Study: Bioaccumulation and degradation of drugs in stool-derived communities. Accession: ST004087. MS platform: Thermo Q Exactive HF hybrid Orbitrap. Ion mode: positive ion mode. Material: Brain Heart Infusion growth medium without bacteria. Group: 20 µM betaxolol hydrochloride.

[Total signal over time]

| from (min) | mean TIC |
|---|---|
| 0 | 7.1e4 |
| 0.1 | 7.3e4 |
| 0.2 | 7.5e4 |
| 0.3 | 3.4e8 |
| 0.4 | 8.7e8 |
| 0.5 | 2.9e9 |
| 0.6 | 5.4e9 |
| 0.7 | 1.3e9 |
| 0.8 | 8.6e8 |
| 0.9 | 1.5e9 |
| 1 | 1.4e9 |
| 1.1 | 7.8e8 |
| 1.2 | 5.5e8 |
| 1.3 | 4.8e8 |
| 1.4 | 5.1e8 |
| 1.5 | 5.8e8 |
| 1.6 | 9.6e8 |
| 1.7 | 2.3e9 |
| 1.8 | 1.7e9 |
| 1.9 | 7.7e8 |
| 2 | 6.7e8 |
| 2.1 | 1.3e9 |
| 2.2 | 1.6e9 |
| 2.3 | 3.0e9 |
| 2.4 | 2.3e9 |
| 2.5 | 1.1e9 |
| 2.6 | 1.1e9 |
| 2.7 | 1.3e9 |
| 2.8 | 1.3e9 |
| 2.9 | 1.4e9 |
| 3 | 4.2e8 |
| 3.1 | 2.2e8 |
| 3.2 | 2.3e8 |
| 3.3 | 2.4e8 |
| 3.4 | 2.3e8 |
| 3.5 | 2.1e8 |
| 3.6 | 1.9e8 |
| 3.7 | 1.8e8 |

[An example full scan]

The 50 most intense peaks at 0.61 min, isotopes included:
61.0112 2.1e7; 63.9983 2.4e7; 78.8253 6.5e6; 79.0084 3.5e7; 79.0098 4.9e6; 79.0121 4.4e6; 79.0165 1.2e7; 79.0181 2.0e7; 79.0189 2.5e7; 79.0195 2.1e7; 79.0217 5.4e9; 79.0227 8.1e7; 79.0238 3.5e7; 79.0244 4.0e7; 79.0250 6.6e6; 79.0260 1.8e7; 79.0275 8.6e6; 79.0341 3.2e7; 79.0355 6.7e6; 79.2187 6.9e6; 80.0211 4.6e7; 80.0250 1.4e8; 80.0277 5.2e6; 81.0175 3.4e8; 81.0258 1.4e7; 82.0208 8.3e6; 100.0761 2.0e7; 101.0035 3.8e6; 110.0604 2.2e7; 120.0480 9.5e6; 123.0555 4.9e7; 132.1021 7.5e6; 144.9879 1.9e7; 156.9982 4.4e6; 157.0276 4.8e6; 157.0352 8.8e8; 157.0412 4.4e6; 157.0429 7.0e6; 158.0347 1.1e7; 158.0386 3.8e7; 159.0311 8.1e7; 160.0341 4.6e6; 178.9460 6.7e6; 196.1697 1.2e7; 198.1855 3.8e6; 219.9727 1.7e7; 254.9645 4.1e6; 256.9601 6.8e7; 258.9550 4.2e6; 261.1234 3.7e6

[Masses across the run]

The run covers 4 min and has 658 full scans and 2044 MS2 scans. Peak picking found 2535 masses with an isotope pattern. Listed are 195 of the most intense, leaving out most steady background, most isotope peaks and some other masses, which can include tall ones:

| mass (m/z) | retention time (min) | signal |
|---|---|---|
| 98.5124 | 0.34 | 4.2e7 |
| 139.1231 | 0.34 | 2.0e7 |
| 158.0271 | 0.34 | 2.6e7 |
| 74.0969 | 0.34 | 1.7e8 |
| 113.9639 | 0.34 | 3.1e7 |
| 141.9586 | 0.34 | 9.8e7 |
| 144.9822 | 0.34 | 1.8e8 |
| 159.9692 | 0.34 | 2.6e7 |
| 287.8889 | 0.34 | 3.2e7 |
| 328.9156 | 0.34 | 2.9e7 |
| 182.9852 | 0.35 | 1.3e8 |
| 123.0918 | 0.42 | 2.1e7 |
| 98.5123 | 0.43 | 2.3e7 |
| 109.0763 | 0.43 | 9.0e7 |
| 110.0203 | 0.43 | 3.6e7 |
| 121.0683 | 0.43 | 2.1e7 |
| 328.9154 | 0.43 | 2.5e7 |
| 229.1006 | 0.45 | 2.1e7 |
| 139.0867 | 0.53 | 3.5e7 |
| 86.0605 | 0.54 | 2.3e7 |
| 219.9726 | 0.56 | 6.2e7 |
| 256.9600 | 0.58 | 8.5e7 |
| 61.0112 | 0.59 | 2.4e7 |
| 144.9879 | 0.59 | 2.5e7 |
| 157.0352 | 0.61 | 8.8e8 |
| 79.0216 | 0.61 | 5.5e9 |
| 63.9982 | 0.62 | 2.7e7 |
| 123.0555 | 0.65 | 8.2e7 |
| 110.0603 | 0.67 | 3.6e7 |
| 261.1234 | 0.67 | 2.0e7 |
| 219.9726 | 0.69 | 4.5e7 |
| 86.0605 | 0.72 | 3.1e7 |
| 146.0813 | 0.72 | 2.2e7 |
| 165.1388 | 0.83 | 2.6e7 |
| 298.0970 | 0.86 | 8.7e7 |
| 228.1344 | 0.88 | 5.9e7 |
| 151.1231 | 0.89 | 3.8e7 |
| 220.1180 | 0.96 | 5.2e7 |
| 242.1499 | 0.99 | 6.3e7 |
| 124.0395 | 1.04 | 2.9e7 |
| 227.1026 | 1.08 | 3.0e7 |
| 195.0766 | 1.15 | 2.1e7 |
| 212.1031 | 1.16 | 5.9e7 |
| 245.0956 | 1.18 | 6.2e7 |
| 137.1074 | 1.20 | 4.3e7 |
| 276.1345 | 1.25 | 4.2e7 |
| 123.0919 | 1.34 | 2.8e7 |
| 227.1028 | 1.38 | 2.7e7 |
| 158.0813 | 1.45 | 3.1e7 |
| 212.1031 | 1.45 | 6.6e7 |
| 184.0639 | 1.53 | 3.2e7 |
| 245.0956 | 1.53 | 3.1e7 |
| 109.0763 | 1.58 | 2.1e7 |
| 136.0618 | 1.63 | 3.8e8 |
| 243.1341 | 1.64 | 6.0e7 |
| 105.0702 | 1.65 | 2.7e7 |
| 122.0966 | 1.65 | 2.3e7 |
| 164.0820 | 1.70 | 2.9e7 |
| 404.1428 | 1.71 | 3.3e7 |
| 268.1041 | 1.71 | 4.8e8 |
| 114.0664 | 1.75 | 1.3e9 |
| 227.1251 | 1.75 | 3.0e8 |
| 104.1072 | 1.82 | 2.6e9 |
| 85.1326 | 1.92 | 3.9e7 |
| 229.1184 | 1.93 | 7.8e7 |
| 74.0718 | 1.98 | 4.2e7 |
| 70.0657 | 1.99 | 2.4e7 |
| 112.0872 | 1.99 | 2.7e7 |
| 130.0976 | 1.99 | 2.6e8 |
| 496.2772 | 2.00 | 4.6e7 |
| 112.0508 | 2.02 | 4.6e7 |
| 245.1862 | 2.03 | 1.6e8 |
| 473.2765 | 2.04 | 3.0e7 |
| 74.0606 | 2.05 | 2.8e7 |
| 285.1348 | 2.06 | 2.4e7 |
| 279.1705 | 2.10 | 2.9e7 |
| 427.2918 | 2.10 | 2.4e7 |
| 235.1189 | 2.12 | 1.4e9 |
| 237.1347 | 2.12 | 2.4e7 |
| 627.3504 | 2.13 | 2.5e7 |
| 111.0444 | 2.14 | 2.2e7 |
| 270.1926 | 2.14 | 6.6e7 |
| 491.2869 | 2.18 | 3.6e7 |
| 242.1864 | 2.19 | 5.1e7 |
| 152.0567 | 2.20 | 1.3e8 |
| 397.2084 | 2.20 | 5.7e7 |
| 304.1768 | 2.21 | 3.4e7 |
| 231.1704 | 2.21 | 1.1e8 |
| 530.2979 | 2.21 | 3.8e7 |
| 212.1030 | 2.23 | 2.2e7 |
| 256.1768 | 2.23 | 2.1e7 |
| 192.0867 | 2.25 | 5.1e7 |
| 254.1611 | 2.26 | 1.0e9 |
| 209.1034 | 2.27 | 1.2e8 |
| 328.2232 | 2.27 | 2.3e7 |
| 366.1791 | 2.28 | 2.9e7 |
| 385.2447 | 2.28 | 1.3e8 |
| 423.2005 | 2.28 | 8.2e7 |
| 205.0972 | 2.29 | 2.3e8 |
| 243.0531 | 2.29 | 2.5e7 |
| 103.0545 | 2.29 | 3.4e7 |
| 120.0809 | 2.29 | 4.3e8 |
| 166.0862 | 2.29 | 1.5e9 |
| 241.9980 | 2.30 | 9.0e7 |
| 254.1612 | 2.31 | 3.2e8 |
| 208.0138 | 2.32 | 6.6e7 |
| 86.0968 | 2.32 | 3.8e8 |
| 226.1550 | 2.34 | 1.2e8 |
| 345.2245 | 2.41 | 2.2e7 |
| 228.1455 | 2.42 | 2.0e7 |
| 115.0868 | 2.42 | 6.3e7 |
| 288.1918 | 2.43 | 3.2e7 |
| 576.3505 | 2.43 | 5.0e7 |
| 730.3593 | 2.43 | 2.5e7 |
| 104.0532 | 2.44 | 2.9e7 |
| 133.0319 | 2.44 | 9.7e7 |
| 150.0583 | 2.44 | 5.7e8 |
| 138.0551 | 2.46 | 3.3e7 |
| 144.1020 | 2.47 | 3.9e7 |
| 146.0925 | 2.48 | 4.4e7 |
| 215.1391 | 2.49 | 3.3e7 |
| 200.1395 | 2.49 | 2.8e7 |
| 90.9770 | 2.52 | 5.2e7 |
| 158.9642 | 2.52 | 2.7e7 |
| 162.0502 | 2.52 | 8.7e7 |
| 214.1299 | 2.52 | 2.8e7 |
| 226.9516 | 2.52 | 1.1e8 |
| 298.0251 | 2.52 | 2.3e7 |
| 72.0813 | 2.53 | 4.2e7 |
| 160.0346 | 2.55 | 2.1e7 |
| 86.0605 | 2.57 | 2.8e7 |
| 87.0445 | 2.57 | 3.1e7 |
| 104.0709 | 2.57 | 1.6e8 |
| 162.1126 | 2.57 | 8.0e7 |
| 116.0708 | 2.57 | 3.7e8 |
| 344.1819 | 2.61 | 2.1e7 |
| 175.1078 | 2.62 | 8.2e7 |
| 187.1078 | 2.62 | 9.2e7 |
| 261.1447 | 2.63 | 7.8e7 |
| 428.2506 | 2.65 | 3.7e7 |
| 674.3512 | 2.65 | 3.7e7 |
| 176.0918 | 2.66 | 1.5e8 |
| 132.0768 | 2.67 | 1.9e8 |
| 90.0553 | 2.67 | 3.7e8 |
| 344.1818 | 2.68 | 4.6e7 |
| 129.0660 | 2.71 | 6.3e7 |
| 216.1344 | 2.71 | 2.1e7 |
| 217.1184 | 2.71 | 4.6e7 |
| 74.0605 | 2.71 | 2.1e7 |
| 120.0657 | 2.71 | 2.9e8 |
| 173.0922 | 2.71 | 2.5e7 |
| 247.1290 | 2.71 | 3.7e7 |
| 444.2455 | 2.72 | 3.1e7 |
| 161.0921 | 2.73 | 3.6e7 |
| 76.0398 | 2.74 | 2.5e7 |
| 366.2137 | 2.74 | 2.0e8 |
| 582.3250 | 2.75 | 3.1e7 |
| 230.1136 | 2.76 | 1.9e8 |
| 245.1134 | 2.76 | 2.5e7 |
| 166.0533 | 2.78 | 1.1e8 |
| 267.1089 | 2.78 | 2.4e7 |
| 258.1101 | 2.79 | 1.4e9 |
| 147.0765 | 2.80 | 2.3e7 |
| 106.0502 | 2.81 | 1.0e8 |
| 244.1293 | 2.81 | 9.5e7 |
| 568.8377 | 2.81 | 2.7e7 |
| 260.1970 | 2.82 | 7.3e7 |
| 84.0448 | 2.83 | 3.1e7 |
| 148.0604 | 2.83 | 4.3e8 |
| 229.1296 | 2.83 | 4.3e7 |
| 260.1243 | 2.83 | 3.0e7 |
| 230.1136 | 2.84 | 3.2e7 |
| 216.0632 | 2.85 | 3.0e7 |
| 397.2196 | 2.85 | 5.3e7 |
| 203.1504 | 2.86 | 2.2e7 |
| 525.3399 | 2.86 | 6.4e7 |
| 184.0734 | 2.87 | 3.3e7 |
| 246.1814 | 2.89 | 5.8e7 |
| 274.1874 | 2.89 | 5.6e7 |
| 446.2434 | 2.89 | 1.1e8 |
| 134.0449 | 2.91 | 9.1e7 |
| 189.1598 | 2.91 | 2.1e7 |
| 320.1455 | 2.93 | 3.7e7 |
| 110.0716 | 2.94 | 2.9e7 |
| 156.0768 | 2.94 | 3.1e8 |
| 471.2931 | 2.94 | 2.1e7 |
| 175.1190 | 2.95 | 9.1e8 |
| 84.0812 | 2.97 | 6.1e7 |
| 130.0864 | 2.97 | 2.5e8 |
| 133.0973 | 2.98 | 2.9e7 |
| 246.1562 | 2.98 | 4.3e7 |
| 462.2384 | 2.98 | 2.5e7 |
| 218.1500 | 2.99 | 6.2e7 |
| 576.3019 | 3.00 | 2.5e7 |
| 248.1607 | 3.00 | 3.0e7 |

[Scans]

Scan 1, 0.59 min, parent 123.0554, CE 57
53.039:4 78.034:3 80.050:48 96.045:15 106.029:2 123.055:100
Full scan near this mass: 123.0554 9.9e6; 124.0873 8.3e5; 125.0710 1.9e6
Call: Putatively Nicotinamide (C6H6N2O, [M+H]+): c1ncccc1C(N)=O.
Peak formulas, by exact mass: 53.039 C4H5+ (loss of C2H2N2O) | 78.034 C5H4N+ (loss of CH3NO) | 80.050 C5H6N+ (loss of HNCO) | 96.045 C5H6NO+ (loss of HCN) | 106.029 C6H4NO+ (loss of NH3) | 123.055 C6H7N2O+ precursor

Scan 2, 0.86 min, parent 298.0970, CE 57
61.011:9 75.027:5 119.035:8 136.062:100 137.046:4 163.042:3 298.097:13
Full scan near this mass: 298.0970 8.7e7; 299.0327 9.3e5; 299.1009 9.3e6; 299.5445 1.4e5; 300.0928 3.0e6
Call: Putatively 5'-methylthioadenosine (C11H15N5O3S, [M+H]+): CSCC1OC(n2cnc3c(N)ncnc32)C(O)C1O.
Peak formulas, by exact mass: 61.011 C2H5S+ | 75.027 C3H7S+ | 119.035 C5H3N4+ | 136.062 C5H6N5+ protonated adenine | 137.046 C5H5N4O+ | 298.097 C11H16N5O3S+ precursor

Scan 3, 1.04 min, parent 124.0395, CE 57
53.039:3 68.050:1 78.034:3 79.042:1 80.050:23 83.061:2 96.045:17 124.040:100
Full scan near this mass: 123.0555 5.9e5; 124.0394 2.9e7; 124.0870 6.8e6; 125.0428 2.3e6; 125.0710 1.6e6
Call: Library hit: nicotinic acid; C6H5NO2; [M+H]+; O=C(O)c1cccnc1. The spectrum does not separate it from Isonicotinic acid (O=C(O)c1ccncc1).
Peak formulas, by exact mass: 53.039 C4H5+ (loss of C2HNO2) | 68.050 C4H6N+ (loss of C2O2) | 78.034 C5H4N+ (loss of CH2O2) | 80.050 C5H6N+ (loss of CO2) | 96.045 C5H6NO+ (loss of CO) | 124.040 C6H6NO2+ precursor

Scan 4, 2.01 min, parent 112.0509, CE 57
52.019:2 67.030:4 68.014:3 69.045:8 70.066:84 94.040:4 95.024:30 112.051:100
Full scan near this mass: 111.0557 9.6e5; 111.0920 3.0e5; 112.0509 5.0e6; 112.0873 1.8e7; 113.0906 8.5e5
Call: [M+H]+ of C4H5N3O, probably Cytosine, N=c1ccnc(O)[nH]1. The spectrum may be mixed.

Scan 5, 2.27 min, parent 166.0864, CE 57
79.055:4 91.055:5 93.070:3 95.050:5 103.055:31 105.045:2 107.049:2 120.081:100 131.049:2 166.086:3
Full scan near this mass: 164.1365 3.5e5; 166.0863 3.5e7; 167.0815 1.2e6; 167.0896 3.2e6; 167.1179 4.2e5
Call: [M+H]+, C9H11NO2, NC(Cc1ccccc1)C(=O)O, Phenylalanine [level 2].
Peak formulas, by exact mass: 79.055 C6H7+ (piece *c1ccccc1) | 91.055 C7H7+ benzyl/tropylium | 93.070 C7H9+ (piece *Cc1ccccc1) | 95.050 C6H7O+ (loss of C3H5NO) | 103.055 C8H7+ (loss of CH5NO2) | 107.049 C7H7O+ (loss of C2H5NO) | 120.081 C8H10N+ phenylalanine immonium | 166.086 C9H12NO2+ precursor

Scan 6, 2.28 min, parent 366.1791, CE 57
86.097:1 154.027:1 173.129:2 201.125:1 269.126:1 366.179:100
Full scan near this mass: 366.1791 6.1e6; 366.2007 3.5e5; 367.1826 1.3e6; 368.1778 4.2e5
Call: [M+K]+ of C16H29N3O4; a weak lead is Leu-Val-Pro, CC(C)CC(N)C(=O)NC(C(=O)N1CCCC1C(=O)O)C(C)C or something close to it. Another ion of the same compound would help confirm this. Estimated probability 0.51.
Peak formulas, by exact mass: 86.097 C5H12N+ | 154.027 C5H9KNO2+ | 173.129 C8H17N2O2+ | 366.179 C16H29KN3O4+ precursor

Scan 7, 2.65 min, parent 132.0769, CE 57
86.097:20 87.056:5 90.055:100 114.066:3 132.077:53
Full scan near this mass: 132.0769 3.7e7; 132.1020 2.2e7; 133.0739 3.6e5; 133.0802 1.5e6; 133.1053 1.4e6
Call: [M+H]+ of C4H9N3O2, probably Creatine, CN(CC(=O)O)C(=N)N. Estimated probability 0.89. Likely class: Carboxylic acids and derivatives.
Chance of each structure for C4H9N3O2 [M+H]+: Creatine, CN(CC(=O)O)C(=N)N 0.89 | something else 0.11
Peak formulas, by exact mass: 87.056 C3H7N2O+ (loss of CH3NO) | 90.055 C3H8NO2+ (loss of CH2N2) | 132.077 C4H10N3O2+ precursor

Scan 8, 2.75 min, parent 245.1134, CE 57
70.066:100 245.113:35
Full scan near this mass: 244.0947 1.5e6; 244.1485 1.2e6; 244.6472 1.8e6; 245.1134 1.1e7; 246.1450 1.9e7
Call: Likely Prolylglutamic acid, O=C(O)CCC(NC(=O)C1CCCN1)C(=O)O or a close isomer (C10H16N2O5, [M+H]+). Estimated probability 0.80. Likely class: Carboxylic acids and derivatives.
Peak formulas, by exact mass: 70.066 C4H8N+ | 245.113 C10H17N2O5+ precursor

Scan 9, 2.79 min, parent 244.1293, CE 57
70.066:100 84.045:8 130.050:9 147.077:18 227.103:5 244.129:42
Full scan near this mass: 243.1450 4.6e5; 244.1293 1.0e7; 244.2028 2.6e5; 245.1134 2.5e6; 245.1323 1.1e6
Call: Likely Pro-Gln, NC(=O)CCC(NC(=O)C1CCCN1)C(=O)O or a close isomer (C10H17N3O4, [M+H]+). Estimated probability 0.83.
Peak formulas, by exact mass: 70.066 C4H8N+ | 84.045 C4H6NO+ | 130.050 C5H8NO3+ | 147.077 C5H11N2O3+ (loss of C5H7NO) | 227.103 C10H15N2O4+ (loss of NH3) | 244.129 C10H18N3O4+ precursor

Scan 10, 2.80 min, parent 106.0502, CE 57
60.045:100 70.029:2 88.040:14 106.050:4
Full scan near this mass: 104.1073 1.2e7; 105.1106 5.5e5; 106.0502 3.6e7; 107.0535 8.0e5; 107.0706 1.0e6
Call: [M+H]+ of C3H7NO3: SERINE, NC(CO)C(=O)O. Estimated probability 0.92. Likely class: Carboxylic acids and derivatives.
Chance of each structure for C3H7NO3 [M+H]+: SERINE, NC(CO)C(=O)O 0.92 | something else 0.08
Peak formulas, by exact mass: 60.045 C2H6NO+ (loss of CH2O2) | 88.040 C3H6NO2+ (loss of H2O) | 106.050 C3H8NO3+ precursor

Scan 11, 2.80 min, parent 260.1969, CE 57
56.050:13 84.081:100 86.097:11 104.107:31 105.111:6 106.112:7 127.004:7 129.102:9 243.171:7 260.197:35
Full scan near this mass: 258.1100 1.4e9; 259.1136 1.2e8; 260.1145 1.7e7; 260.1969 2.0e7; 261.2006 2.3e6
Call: Level 3: C12H25N3O3 | [M+H]+ | H-Lys-Leu-OH or isomer | C(=O)(NC(CC(C)C)C(=O)O)C(N)CCCCN The spectrum does not separate it from Lysyl-Isoleucine (CCC(C)C(NC(=O)C(N)CCCCN)C(=O)O).
Peak formulas, by exact mass: 56.050 C3H6N+ | 84.081 C5H10N+ | 86.097 C5H12N+ | 129.102 C6H13N2O+ | 243.171 C12H23N2O3+ (loss of NH3) | 260.197 C12H26N3O3+ precursor

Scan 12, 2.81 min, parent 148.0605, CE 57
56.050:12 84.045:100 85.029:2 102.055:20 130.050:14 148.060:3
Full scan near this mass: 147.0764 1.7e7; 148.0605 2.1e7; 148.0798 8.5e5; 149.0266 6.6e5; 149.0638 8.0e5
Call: Neutral formula C5H9NO4 ([M+H]+); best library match glutamic acid, SMILES NC(CCC(=O)O)C(=O)O.
Peak formulas, by exact mass: 56.050 C3H6N+ (loss of C2H4O4) | 84.045 C4H6NO+ (loss of CH2O2 + H2O) | 85.029 C4H5O2+ (loss of CH5NO2) | 102.055 C4H8NO2+ (loss of CH2O2) | 130.050 C5H8NO3+ (loss of H2O) | 148.060 C5H10NO4+ precursor

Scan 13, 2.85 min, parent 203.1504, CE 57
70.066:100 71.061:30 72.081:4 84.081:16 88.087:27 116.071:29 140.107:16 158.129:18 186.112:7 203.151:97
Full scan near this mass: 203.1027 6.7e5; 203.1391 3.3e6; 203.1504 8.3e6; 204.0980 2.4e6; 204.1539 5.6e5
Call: [M+H]+ of C8H18N4O2; best candidate, uncertain: Symmetric dimethylarginine, CN=C(NC)NCCCC(N)C(=O)O. Estimated probability 0.63. Likely class: Carboxylic acids and derivatives.
Chance of each structure for C8H18N4O2 [M+H]+: Symmetric dimethylarginine, CN=C(NC)NCCCC(N)C(=O)O 0.63 | N,N-dimethylarginine, [H]N=C(NCCCC(N)C(=O)O)N(C)C 0.03 | something else 0.34
Peak formulas, by exact mass: 70.066 C4H8N+ | 71.061 C3H7N2+ | 72.081 C4H10N+ | 84.081 C5H10N+ | 88.087 C3H10N3+ | 116.071 C5H10NO2+ (loss of C3H9N3) | 158.129 C7H16N3O+ (loss of CH3NO) | 203.151 C8H19N4O2+ precursor

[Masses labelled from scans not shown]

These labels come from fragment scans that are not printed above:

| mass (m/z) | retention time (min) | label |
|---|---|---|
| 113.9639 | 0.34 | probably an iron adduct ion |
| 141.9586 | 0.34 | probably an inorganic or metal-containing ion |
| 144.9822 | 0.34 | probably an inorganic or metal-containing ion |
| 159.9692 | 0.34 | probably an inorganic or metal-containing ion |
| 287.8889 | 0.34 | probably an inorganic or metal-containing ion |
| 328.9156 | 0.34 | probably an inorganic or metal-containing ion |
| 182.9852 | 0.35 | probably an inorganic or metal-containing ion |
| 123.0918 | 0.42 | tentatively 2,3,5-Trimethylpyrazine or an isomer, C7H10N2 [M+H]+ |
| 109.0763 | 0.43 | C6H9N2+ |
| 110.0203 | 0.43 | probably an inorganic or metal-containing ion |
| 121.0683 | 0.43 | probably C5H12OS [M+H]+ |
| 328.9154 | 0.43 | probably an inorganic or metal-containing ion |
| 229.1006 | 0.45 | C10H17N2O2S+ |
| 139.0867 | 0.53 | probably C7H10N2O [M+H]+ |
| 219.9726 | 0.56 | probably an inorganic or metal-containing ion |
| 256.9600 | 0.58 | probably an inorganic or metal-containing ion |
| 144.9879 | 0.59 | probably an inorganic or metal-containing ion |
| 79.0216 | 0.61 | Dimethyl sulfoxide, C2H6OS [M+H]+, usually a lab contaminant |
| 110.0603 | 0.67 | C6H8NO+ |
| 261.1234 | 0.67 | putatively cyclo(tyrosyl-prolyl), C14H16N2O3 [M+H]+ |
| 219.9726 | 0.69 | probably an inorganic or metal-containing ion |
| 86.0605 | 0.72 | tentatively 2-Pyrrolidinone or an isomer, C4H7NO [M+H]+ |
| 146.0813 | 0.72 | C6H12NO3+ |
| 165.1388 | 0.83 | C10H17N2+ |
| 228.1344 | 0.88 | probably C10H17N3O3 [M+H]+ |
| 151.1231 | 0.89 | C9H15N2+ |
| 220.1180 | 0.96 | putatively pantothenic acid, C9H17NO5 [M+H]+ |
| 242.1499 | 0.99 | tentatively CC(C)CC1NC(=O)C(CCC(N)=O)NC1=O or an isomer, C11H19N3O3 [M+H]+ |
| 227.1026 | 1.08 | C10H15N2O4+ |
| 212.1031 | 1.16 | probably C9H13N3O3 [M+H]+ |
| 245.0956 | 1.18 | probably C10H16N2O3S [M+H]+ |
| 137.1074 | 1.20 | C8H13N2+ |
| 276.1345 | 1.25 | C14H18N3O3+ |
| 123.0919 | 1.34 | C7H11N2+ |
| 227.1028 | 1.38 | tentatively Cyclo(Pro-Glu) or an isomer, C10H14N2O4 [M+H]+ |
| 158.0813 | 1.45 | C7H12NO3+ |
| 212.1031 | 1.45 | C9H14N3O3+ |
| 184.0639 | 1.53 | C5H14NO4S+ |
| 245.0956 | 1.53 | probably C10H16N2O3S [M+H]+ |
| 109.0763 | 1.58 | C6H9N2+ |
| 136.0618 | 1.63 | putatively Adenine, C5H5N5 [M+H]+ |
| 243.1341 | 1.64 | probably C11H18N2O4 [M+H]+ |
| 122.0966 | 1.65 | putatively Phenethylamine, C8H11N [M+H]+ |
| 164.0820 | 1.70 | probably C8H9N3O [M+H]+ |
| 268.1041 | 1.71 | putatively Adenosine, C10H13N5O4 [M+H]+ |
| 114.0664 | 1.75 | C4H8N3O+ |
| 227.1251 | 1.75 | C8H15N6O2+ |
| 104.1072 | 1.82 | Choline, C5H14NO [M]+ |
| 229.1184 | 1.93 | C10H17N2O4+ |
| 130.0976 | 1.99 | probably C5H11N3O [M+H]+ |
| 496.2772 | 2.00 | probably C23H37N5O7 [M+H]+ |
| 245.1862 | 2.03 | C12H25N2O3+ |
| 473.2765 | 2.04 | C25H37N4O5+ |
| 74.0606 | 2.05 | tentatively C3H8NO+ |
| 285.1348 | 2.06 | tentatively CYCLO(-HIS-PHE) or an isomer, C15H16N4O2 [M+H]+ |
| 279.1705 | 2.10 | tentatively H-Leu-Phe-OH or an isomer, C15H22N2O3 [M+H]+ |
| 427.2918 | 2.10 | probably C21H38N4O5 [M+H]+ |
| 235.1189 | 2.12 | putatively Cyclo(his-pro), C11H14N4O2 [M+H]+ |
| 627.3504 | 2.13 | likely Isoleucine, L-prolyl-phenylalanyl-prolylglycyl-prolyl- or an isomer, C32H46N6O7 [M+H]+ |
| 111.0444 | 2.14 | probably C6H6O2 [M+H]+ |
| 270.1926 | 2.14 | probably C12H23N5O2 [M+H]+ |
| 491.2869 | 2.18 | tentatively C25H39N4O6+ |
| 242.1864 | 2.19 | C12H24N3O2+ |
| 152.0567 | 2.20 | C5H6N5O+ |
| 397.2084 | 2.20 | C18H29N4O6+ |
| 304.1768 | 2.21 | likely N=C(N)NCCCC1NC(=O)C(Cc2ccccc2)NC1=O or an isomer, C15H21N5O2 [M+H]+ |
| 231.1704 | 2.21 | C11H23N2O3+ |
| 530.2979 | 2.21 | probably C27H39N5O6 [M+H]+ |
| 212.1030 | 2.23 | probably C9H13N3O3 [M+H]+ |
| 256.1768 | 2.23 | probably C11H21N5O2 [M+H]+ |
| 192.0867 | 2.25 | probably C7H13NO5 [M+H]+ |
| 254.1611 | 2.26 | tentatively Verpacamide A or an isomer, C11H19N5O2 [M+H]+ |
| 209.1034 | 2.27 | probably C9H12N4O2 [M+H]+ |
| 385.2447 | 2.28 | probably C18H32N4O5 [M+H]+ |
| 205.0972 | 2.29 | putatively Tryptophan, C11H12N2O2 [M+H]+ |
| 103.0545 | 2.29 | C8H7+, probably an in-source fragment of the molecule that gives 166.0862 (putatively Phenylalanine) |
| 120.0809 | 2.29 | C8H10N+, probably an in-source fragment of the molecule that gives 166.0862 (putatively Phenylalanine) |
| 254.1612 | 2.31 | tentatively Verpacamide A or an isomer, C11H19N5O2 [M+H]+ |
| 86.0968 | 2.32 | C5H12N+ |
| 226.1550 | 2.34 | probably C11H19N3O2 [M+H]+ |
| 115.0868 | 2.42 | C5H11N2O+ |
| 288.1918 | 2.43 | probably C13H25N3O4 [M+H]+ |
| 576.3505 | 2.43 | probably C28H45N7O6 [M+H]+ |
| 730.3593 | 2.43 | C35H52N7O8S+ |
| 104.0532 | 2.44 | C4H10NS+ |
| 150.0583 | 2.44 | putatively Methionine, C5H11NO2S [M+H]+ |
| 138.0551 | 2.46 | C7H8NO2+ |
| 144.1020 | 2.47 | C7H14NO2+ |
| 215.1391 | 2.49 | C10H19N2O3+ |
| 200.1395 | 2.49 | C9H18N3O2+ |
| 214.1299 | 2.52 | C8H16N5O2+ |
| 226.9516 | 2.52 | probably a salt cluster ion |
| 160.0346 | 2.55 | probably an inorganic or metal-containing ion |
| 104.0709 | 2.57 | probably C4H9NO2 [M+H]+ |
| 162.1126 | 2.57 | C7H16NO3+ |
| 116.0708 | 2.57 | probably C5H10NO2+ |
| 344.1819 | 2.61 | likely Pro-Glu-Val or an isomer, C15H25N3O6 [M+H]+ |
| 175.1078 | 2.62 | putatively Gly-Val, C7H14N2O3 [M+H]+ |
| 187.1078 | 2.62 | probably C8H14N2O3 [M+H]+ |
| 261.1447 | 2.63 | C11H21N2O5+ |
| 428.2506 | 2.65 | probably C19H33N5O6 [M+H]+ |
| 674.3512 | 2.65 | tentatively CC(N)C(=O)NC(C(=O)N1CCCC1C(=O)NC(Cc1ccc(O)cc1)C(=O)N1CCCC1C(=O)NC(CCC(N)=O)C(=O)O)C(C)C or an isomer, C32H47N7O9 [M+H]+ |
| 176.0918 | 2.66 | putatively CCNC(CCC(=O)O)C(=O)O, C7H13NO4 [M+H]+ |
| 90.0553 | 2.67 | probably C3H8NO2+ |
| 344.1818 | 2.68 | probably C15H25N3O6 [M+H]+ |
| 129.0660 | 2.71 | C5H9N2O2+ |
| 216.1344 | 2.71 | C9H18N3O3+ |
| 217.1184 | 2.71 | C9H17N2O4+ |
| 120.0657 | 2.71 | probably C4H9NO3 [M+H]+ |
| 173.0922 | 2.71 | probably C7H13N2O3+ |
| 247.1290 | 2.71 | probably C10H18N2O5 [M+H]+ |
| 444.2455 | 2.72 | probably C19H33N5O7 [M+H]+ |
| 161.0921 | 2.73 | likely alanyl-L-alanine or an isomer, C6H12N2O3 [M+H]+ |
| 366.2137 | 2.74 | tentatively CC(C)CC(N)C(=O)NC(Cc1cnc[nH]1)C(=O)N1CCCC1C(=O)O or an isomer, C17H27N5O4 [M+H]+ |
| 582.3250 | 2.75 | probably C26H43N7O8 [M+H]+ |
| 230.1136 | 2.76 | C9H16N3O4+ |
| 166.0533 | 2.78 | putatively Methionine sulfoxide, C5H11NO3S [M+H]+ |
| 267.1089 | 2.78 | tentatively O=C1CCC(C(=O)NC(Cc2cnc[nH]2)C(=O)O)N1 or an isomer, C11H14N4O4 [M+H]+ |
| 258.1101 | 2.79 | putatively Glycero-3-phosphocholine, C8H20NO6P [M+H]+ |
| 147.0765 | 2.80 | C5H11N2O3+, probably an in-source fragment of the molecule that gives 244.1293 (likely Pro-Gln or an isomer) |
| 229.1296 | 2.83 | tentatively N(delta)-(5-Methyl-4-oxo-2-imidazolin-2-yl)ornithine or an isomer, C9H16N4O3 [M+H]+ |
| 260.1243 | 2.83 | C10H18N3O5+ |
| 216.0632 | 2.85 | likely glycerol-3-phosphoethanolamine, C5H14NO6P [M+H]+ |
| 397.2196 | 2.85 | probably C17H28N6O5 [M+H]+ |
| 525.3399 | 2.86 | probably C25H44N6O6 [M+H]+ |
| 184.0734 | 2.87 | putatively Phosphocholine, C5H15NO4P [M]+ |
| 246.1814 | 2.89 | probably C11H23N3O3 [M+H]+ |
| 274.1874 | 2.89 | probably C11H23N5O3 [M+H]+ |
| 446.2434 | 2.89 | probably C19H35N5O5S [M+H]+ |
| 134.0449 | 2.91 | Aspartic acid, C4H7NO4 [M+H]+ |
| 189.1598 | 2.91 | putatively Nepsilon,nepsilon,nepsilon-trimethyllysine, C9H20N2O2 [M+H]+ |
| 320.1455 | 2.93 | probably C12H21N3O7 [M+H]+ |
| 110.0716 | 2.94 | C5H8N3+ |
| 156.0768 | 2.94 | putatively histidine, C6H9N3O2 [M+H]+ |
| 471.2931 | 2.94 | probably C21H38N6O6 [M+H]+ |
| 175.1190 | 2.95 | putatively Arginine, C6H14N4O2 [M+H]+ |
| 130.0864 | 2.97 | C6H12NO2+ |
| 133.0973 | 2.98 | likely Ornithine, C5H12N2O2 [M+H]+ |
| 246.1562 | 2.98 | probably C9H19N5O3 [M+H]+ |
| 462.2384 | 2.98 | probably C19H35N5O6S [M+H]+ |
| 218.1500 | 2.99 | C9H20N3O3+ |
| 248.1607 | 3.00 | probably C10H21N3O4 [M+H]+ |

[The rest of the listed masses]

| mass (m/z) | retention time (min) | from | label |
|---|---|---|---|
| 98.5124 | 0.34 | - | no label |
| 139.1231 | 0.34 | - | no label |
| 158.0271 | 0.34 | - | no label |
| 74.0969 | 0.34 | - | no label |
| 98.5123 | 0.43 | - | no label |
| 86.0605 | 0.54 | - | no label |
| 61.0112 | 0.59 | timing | probably [M+H-H2O]+ of the molecule that gives 79.0216 (Dimethyl sulfoxide), usually a lab contaminant |
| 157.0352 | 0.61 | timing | probably [2M+H]+ of the molecule that gives 79.0216 (Dimethyl sulfoxide), usually a lab contaminant |
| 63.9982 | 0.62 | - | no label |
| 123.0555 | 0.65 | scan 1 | putatively Nicotinamide, C6H6N2O [M+H]+ |
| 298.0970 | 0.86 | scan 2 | putatively 5'-methylthioadenosine, C11H15N5O3S [M+H]+ |
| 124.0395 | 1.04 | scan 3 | putatively nicotinic acid or an isomer, C6H5NO2 [M+H]+ |
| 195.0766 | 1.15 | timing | probably [M+H-NH3]+ of the molecule that gives 212.1031 (C9H13N3O3) |
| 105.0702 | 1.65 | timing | probably [M+H-NH3]+ of the molecule that gives 122.0966 (putatively Phenethylamine) |
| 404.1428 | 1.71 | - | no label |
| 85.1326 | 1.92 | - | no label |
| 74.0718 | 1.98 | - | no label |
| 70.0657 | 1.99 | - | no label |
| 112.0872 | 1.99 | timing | probably [M+H-H2O]+ of the molecule that gives 130.0976 (C5H11N3O) |
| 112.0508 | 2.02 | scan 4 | likely Cytosine, C4H5N3O [M+H]+ (the spectrum may be mixed) |
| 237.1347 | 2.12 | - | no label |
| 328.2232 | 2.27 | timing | probably [M+H]+ of the molecule that gives 366.1791 (tentatively Leu-Val-Pro or an isomer) |
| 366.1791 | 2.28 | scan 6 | tentatively Leu-Val-Pro or an isomer, C16H29N3O4 [M+K]+ |
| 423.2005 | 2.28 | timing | probably [M+K]+ of the molecule that gives 385.2447 (C18H32N4O5) |
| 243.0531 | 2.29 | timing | probably [M+K]+ of the molecule that gives 205.0972 (putatively Tryptophan) |
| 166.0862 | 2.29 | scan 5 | putatively Phenylalanine, C9H11NO2 [M+H]+ |
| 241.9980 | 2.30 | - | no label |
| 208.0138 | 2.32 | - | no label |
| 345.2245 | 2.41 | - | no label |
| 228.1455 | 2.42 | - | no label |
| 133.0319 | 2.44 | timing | probably [M+H-NH3]+ of the molecule that gives 150.0583 (putatively Methionine) |
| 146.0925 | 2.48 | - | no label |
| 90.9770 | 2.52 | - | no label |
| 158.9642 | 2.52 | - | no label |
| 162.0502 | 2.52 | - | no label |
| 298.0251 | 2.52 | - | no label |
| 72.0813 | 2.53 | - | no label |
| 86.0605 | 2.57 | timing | probably [M+H-H2O]+ of the molecule that gives 104.0709 (C4H9NO2) |
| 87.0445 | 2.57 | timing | probably [M+H-NH3]+ of the molecule that gives 104.0709 (C4H9NO2) |
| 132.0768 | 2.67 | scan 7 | likely Creatine, C4H9N3O2 [M+H]+ |
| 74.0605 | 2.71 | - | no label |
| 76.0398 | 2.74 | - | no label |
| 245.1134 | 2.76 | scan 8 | likely Prolylglutamic acid or an isomer, C10H16N2O5 [M+H]+ |
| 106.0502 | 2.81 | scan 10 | SERINE, C3H7NO3 [M+H]+ |
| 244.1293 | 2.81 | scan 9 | likely Pro-Gln or an isomer, C10H17N3O4 [M+H]+ |
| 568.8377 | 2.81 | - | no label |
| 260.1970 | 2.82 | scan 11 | tentatively H-Lys-Leu-OH or an isomer, C12H25N3O3 [M+H]+ |
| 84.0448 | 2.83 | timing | probably an in-source fragment of the molecule that gives 148.0604 (putatively glutamic acid) |
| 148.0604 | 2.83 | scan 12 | putatively glutamic acid, C5H9NO4 [M+H]+ |
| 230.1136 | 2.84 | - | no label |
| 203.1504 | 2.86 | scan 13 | tentatively Symmetric dimethylarginine, C8H18N4O2 [M+H]+ |
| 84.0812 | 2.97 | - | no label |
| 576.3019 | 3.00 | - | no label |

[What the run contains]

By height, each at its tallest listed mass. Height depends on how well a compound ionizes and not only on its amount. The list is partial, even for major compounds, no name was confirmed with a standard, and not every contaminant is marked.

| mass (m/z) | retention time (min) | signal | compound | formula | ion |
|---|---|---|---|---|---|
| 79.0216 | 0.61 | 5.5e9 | Dimethyl sulfoxide, usually a lab contaminant | C2H6OS | [M+H]+ |
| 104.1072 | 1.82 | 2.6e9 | Choline | C5H14NO | [M]+ |
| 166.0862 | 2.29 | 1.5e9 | putatively Phenylalanine | C9H11NO2 | [M+H]+ |
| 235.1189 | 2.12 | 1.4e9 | putatively Cyclo(his-pro) | C11H14N4O2 | [M+H]+ |
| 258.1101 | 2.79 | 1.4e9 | putatively Glycero-3-phosphocholine | C8H20NO6P | [M+H]+ |
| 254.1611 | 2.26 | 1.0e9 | tentatively Verpacamide A or an isomer | C11H19N5O2 | [M+H]+ |
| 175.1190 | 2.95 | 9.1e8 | putatively Arginine | C6H14N4O2 | [M+H]+ |
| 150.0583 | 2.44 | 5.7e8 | putatively Methionine | C5H11NO2S | [M+H]+ |
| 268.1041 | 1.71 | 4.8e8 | putatively Adenosine | C10H13N5O4 | [M+H]+ |
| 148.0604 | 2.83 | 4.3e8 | putatively glutamic acid | C5H9NO4 | [M+H]+ |
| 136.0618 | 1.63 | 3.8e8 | putatively Adenine | C5H5N5 | [M+H]+ |
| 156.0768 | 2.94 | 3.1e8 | putatively histidine | C6H9N3O2 | [M+H]+ |
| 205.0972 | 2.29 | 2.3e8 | putatively Tryptophan | C11H12N2O2 | [M+H]+ |
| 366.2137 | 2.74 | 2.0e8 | tentatively CC(C)CC(N)C(=O)NC(Cc1cnc[nH]1)C(=O)N1CCCC1C(=O)O or an isomer | C17H27N5O4 | [M+H]+ |
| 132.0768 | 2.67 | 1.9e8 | likely Creatine | C4H9N3O2 | [M+H]+ |
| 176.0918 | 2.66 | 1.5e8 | putatively CCNC(CCC(=O)O)C(=O)O | C7H13NO4 | [M+H]+ |
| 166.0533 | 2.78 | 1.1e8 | putatively Methionine sulfoxide | C5H11NO3S | [M+H]+ |
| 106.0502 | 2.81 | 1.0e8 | SERINE | C3H7NO3 | [M+H]+ |
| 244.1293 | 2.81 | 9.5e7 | likely Pro-Gln or an isomer | C10H17N3O4 | [M+H]+ |
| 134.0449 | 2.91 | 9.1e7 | Aspartic acid | C4H7NO4 | [M+H]+ |
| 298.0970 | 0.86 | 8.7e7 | putatively 5'-methylthioadenosine | C11H15N5O3S | [M+H]+ |
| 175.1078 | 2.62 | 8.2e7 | putatively Gly-Val | C7H14N2O3 | [M+H]+ |
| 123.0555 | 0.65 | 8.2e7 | putatively Nicotinamide | C6H6N2O | [M+H]+ |
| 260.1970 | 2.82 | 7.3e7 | tentatively H-Lys-Leu-OH or an isomer | C12H25N3O3 | [M+H]+ |
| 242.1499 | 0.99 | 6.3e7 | tentatively CC(C)CC1NC(=O)C(CCC(N)=O)NC1=O or an isomer | C11H19N3O3 | [M+H]+ |
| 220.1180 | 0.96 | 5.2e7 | putatively pantothenic acid | C9H17NO5 | [M+H]+ |
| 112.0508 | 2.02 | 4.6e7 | likely Cytosine (the spectrum may be mixed) | C4H5N3O | [M+H]+ |
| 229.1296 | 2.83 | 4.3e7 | tentatively N(delta)-(5-Methyl-4-oxo-2-imidazolin-2-yl)ornithine or an isomer | C9H16N4O3 | [M+H]+ |
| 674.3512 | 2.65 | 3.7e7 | tentatively CC(N)C(=O)NC(C(=O)N1CCCC1C(=O)NC(Cc1ccc(O)cc1)C(=O)N1CCCC1C(=O)NC(CCC(N)=O)C(=O)O)C(C)C or an isomer | C32H47N7O9 | [M+H]+ |
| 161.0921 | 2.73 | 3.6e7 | likely alanyl-L-alanine or an isomer | C6H12N2O3 | [M+H]+ |
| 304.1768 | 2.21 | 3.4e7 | likely N=C(N)NCCCC1NC(=O)C(Cc2ccccc2)NC1=O or an isomer | C15H21N5O2 | [M+H]+ |
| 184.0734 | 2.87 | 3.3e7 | putatively Phosphocholine | C5H15NO4P | [M]+ |
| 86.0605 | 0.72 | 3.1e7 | tentatively 2-Pyrrolidinone or an isomer | C4H7NO | [M+H]+ |
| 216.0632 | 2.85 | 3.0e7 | likely glycerol-3-phosphoethanolamine | C5H14NO6P | [M+H]+ |
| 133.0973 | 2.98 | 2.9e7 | likely Ornithine | C5H12N2O2 | [M+H]+ |
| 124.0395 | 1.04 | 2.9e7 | putatively nicotinic acid or an isomer | C6H5NO2 | [M+H]+ |
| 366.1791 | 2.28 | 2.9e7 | tentatively Leu-Val-Pro or an isomer | C16H29N3O4 | [M+K]+ |
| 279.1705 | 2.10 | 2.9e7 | tentatively H-Leu-Phe-OH or an isomer | C15H22N2O3 | [M+H]+ |
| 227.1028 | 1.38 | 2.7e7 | tentatively Cyclo(Pro-Glu) or an isomer | C10H14N2O4 | [M+H]+ |
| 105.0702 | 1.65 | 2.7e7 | putatively Phenethylamine | C8H11N | probably [M+H-NH3]+ |
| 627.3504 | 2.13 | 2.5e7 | likely Isoleucine, L-prolyl-phenylalanyl-prolylglycyl-prolyl- or an isomer | C32H46N6O7 | [M+H]+ |
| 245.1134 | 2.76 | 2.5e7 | likely Prolylglutamic acid or an isomer | C10H16N2O5 | [M+H]+ |
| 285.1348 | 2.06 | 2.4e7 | tentatively CYCLO(-HIS-PHE) or an isomer | C15H16N4O2 | [M+H]+ |
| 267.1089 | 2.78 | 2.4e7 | tentatively O=C1CCC(C(=O)NC(Cc2cnc[nH]2)C(=O)O)N1 or an isomer | C11H14N4O4 | [M+H]+ |
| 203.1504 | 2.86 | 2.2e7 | tentatively Symmetric dimethylarginine | C8H18N4O2 | [M+H]+ |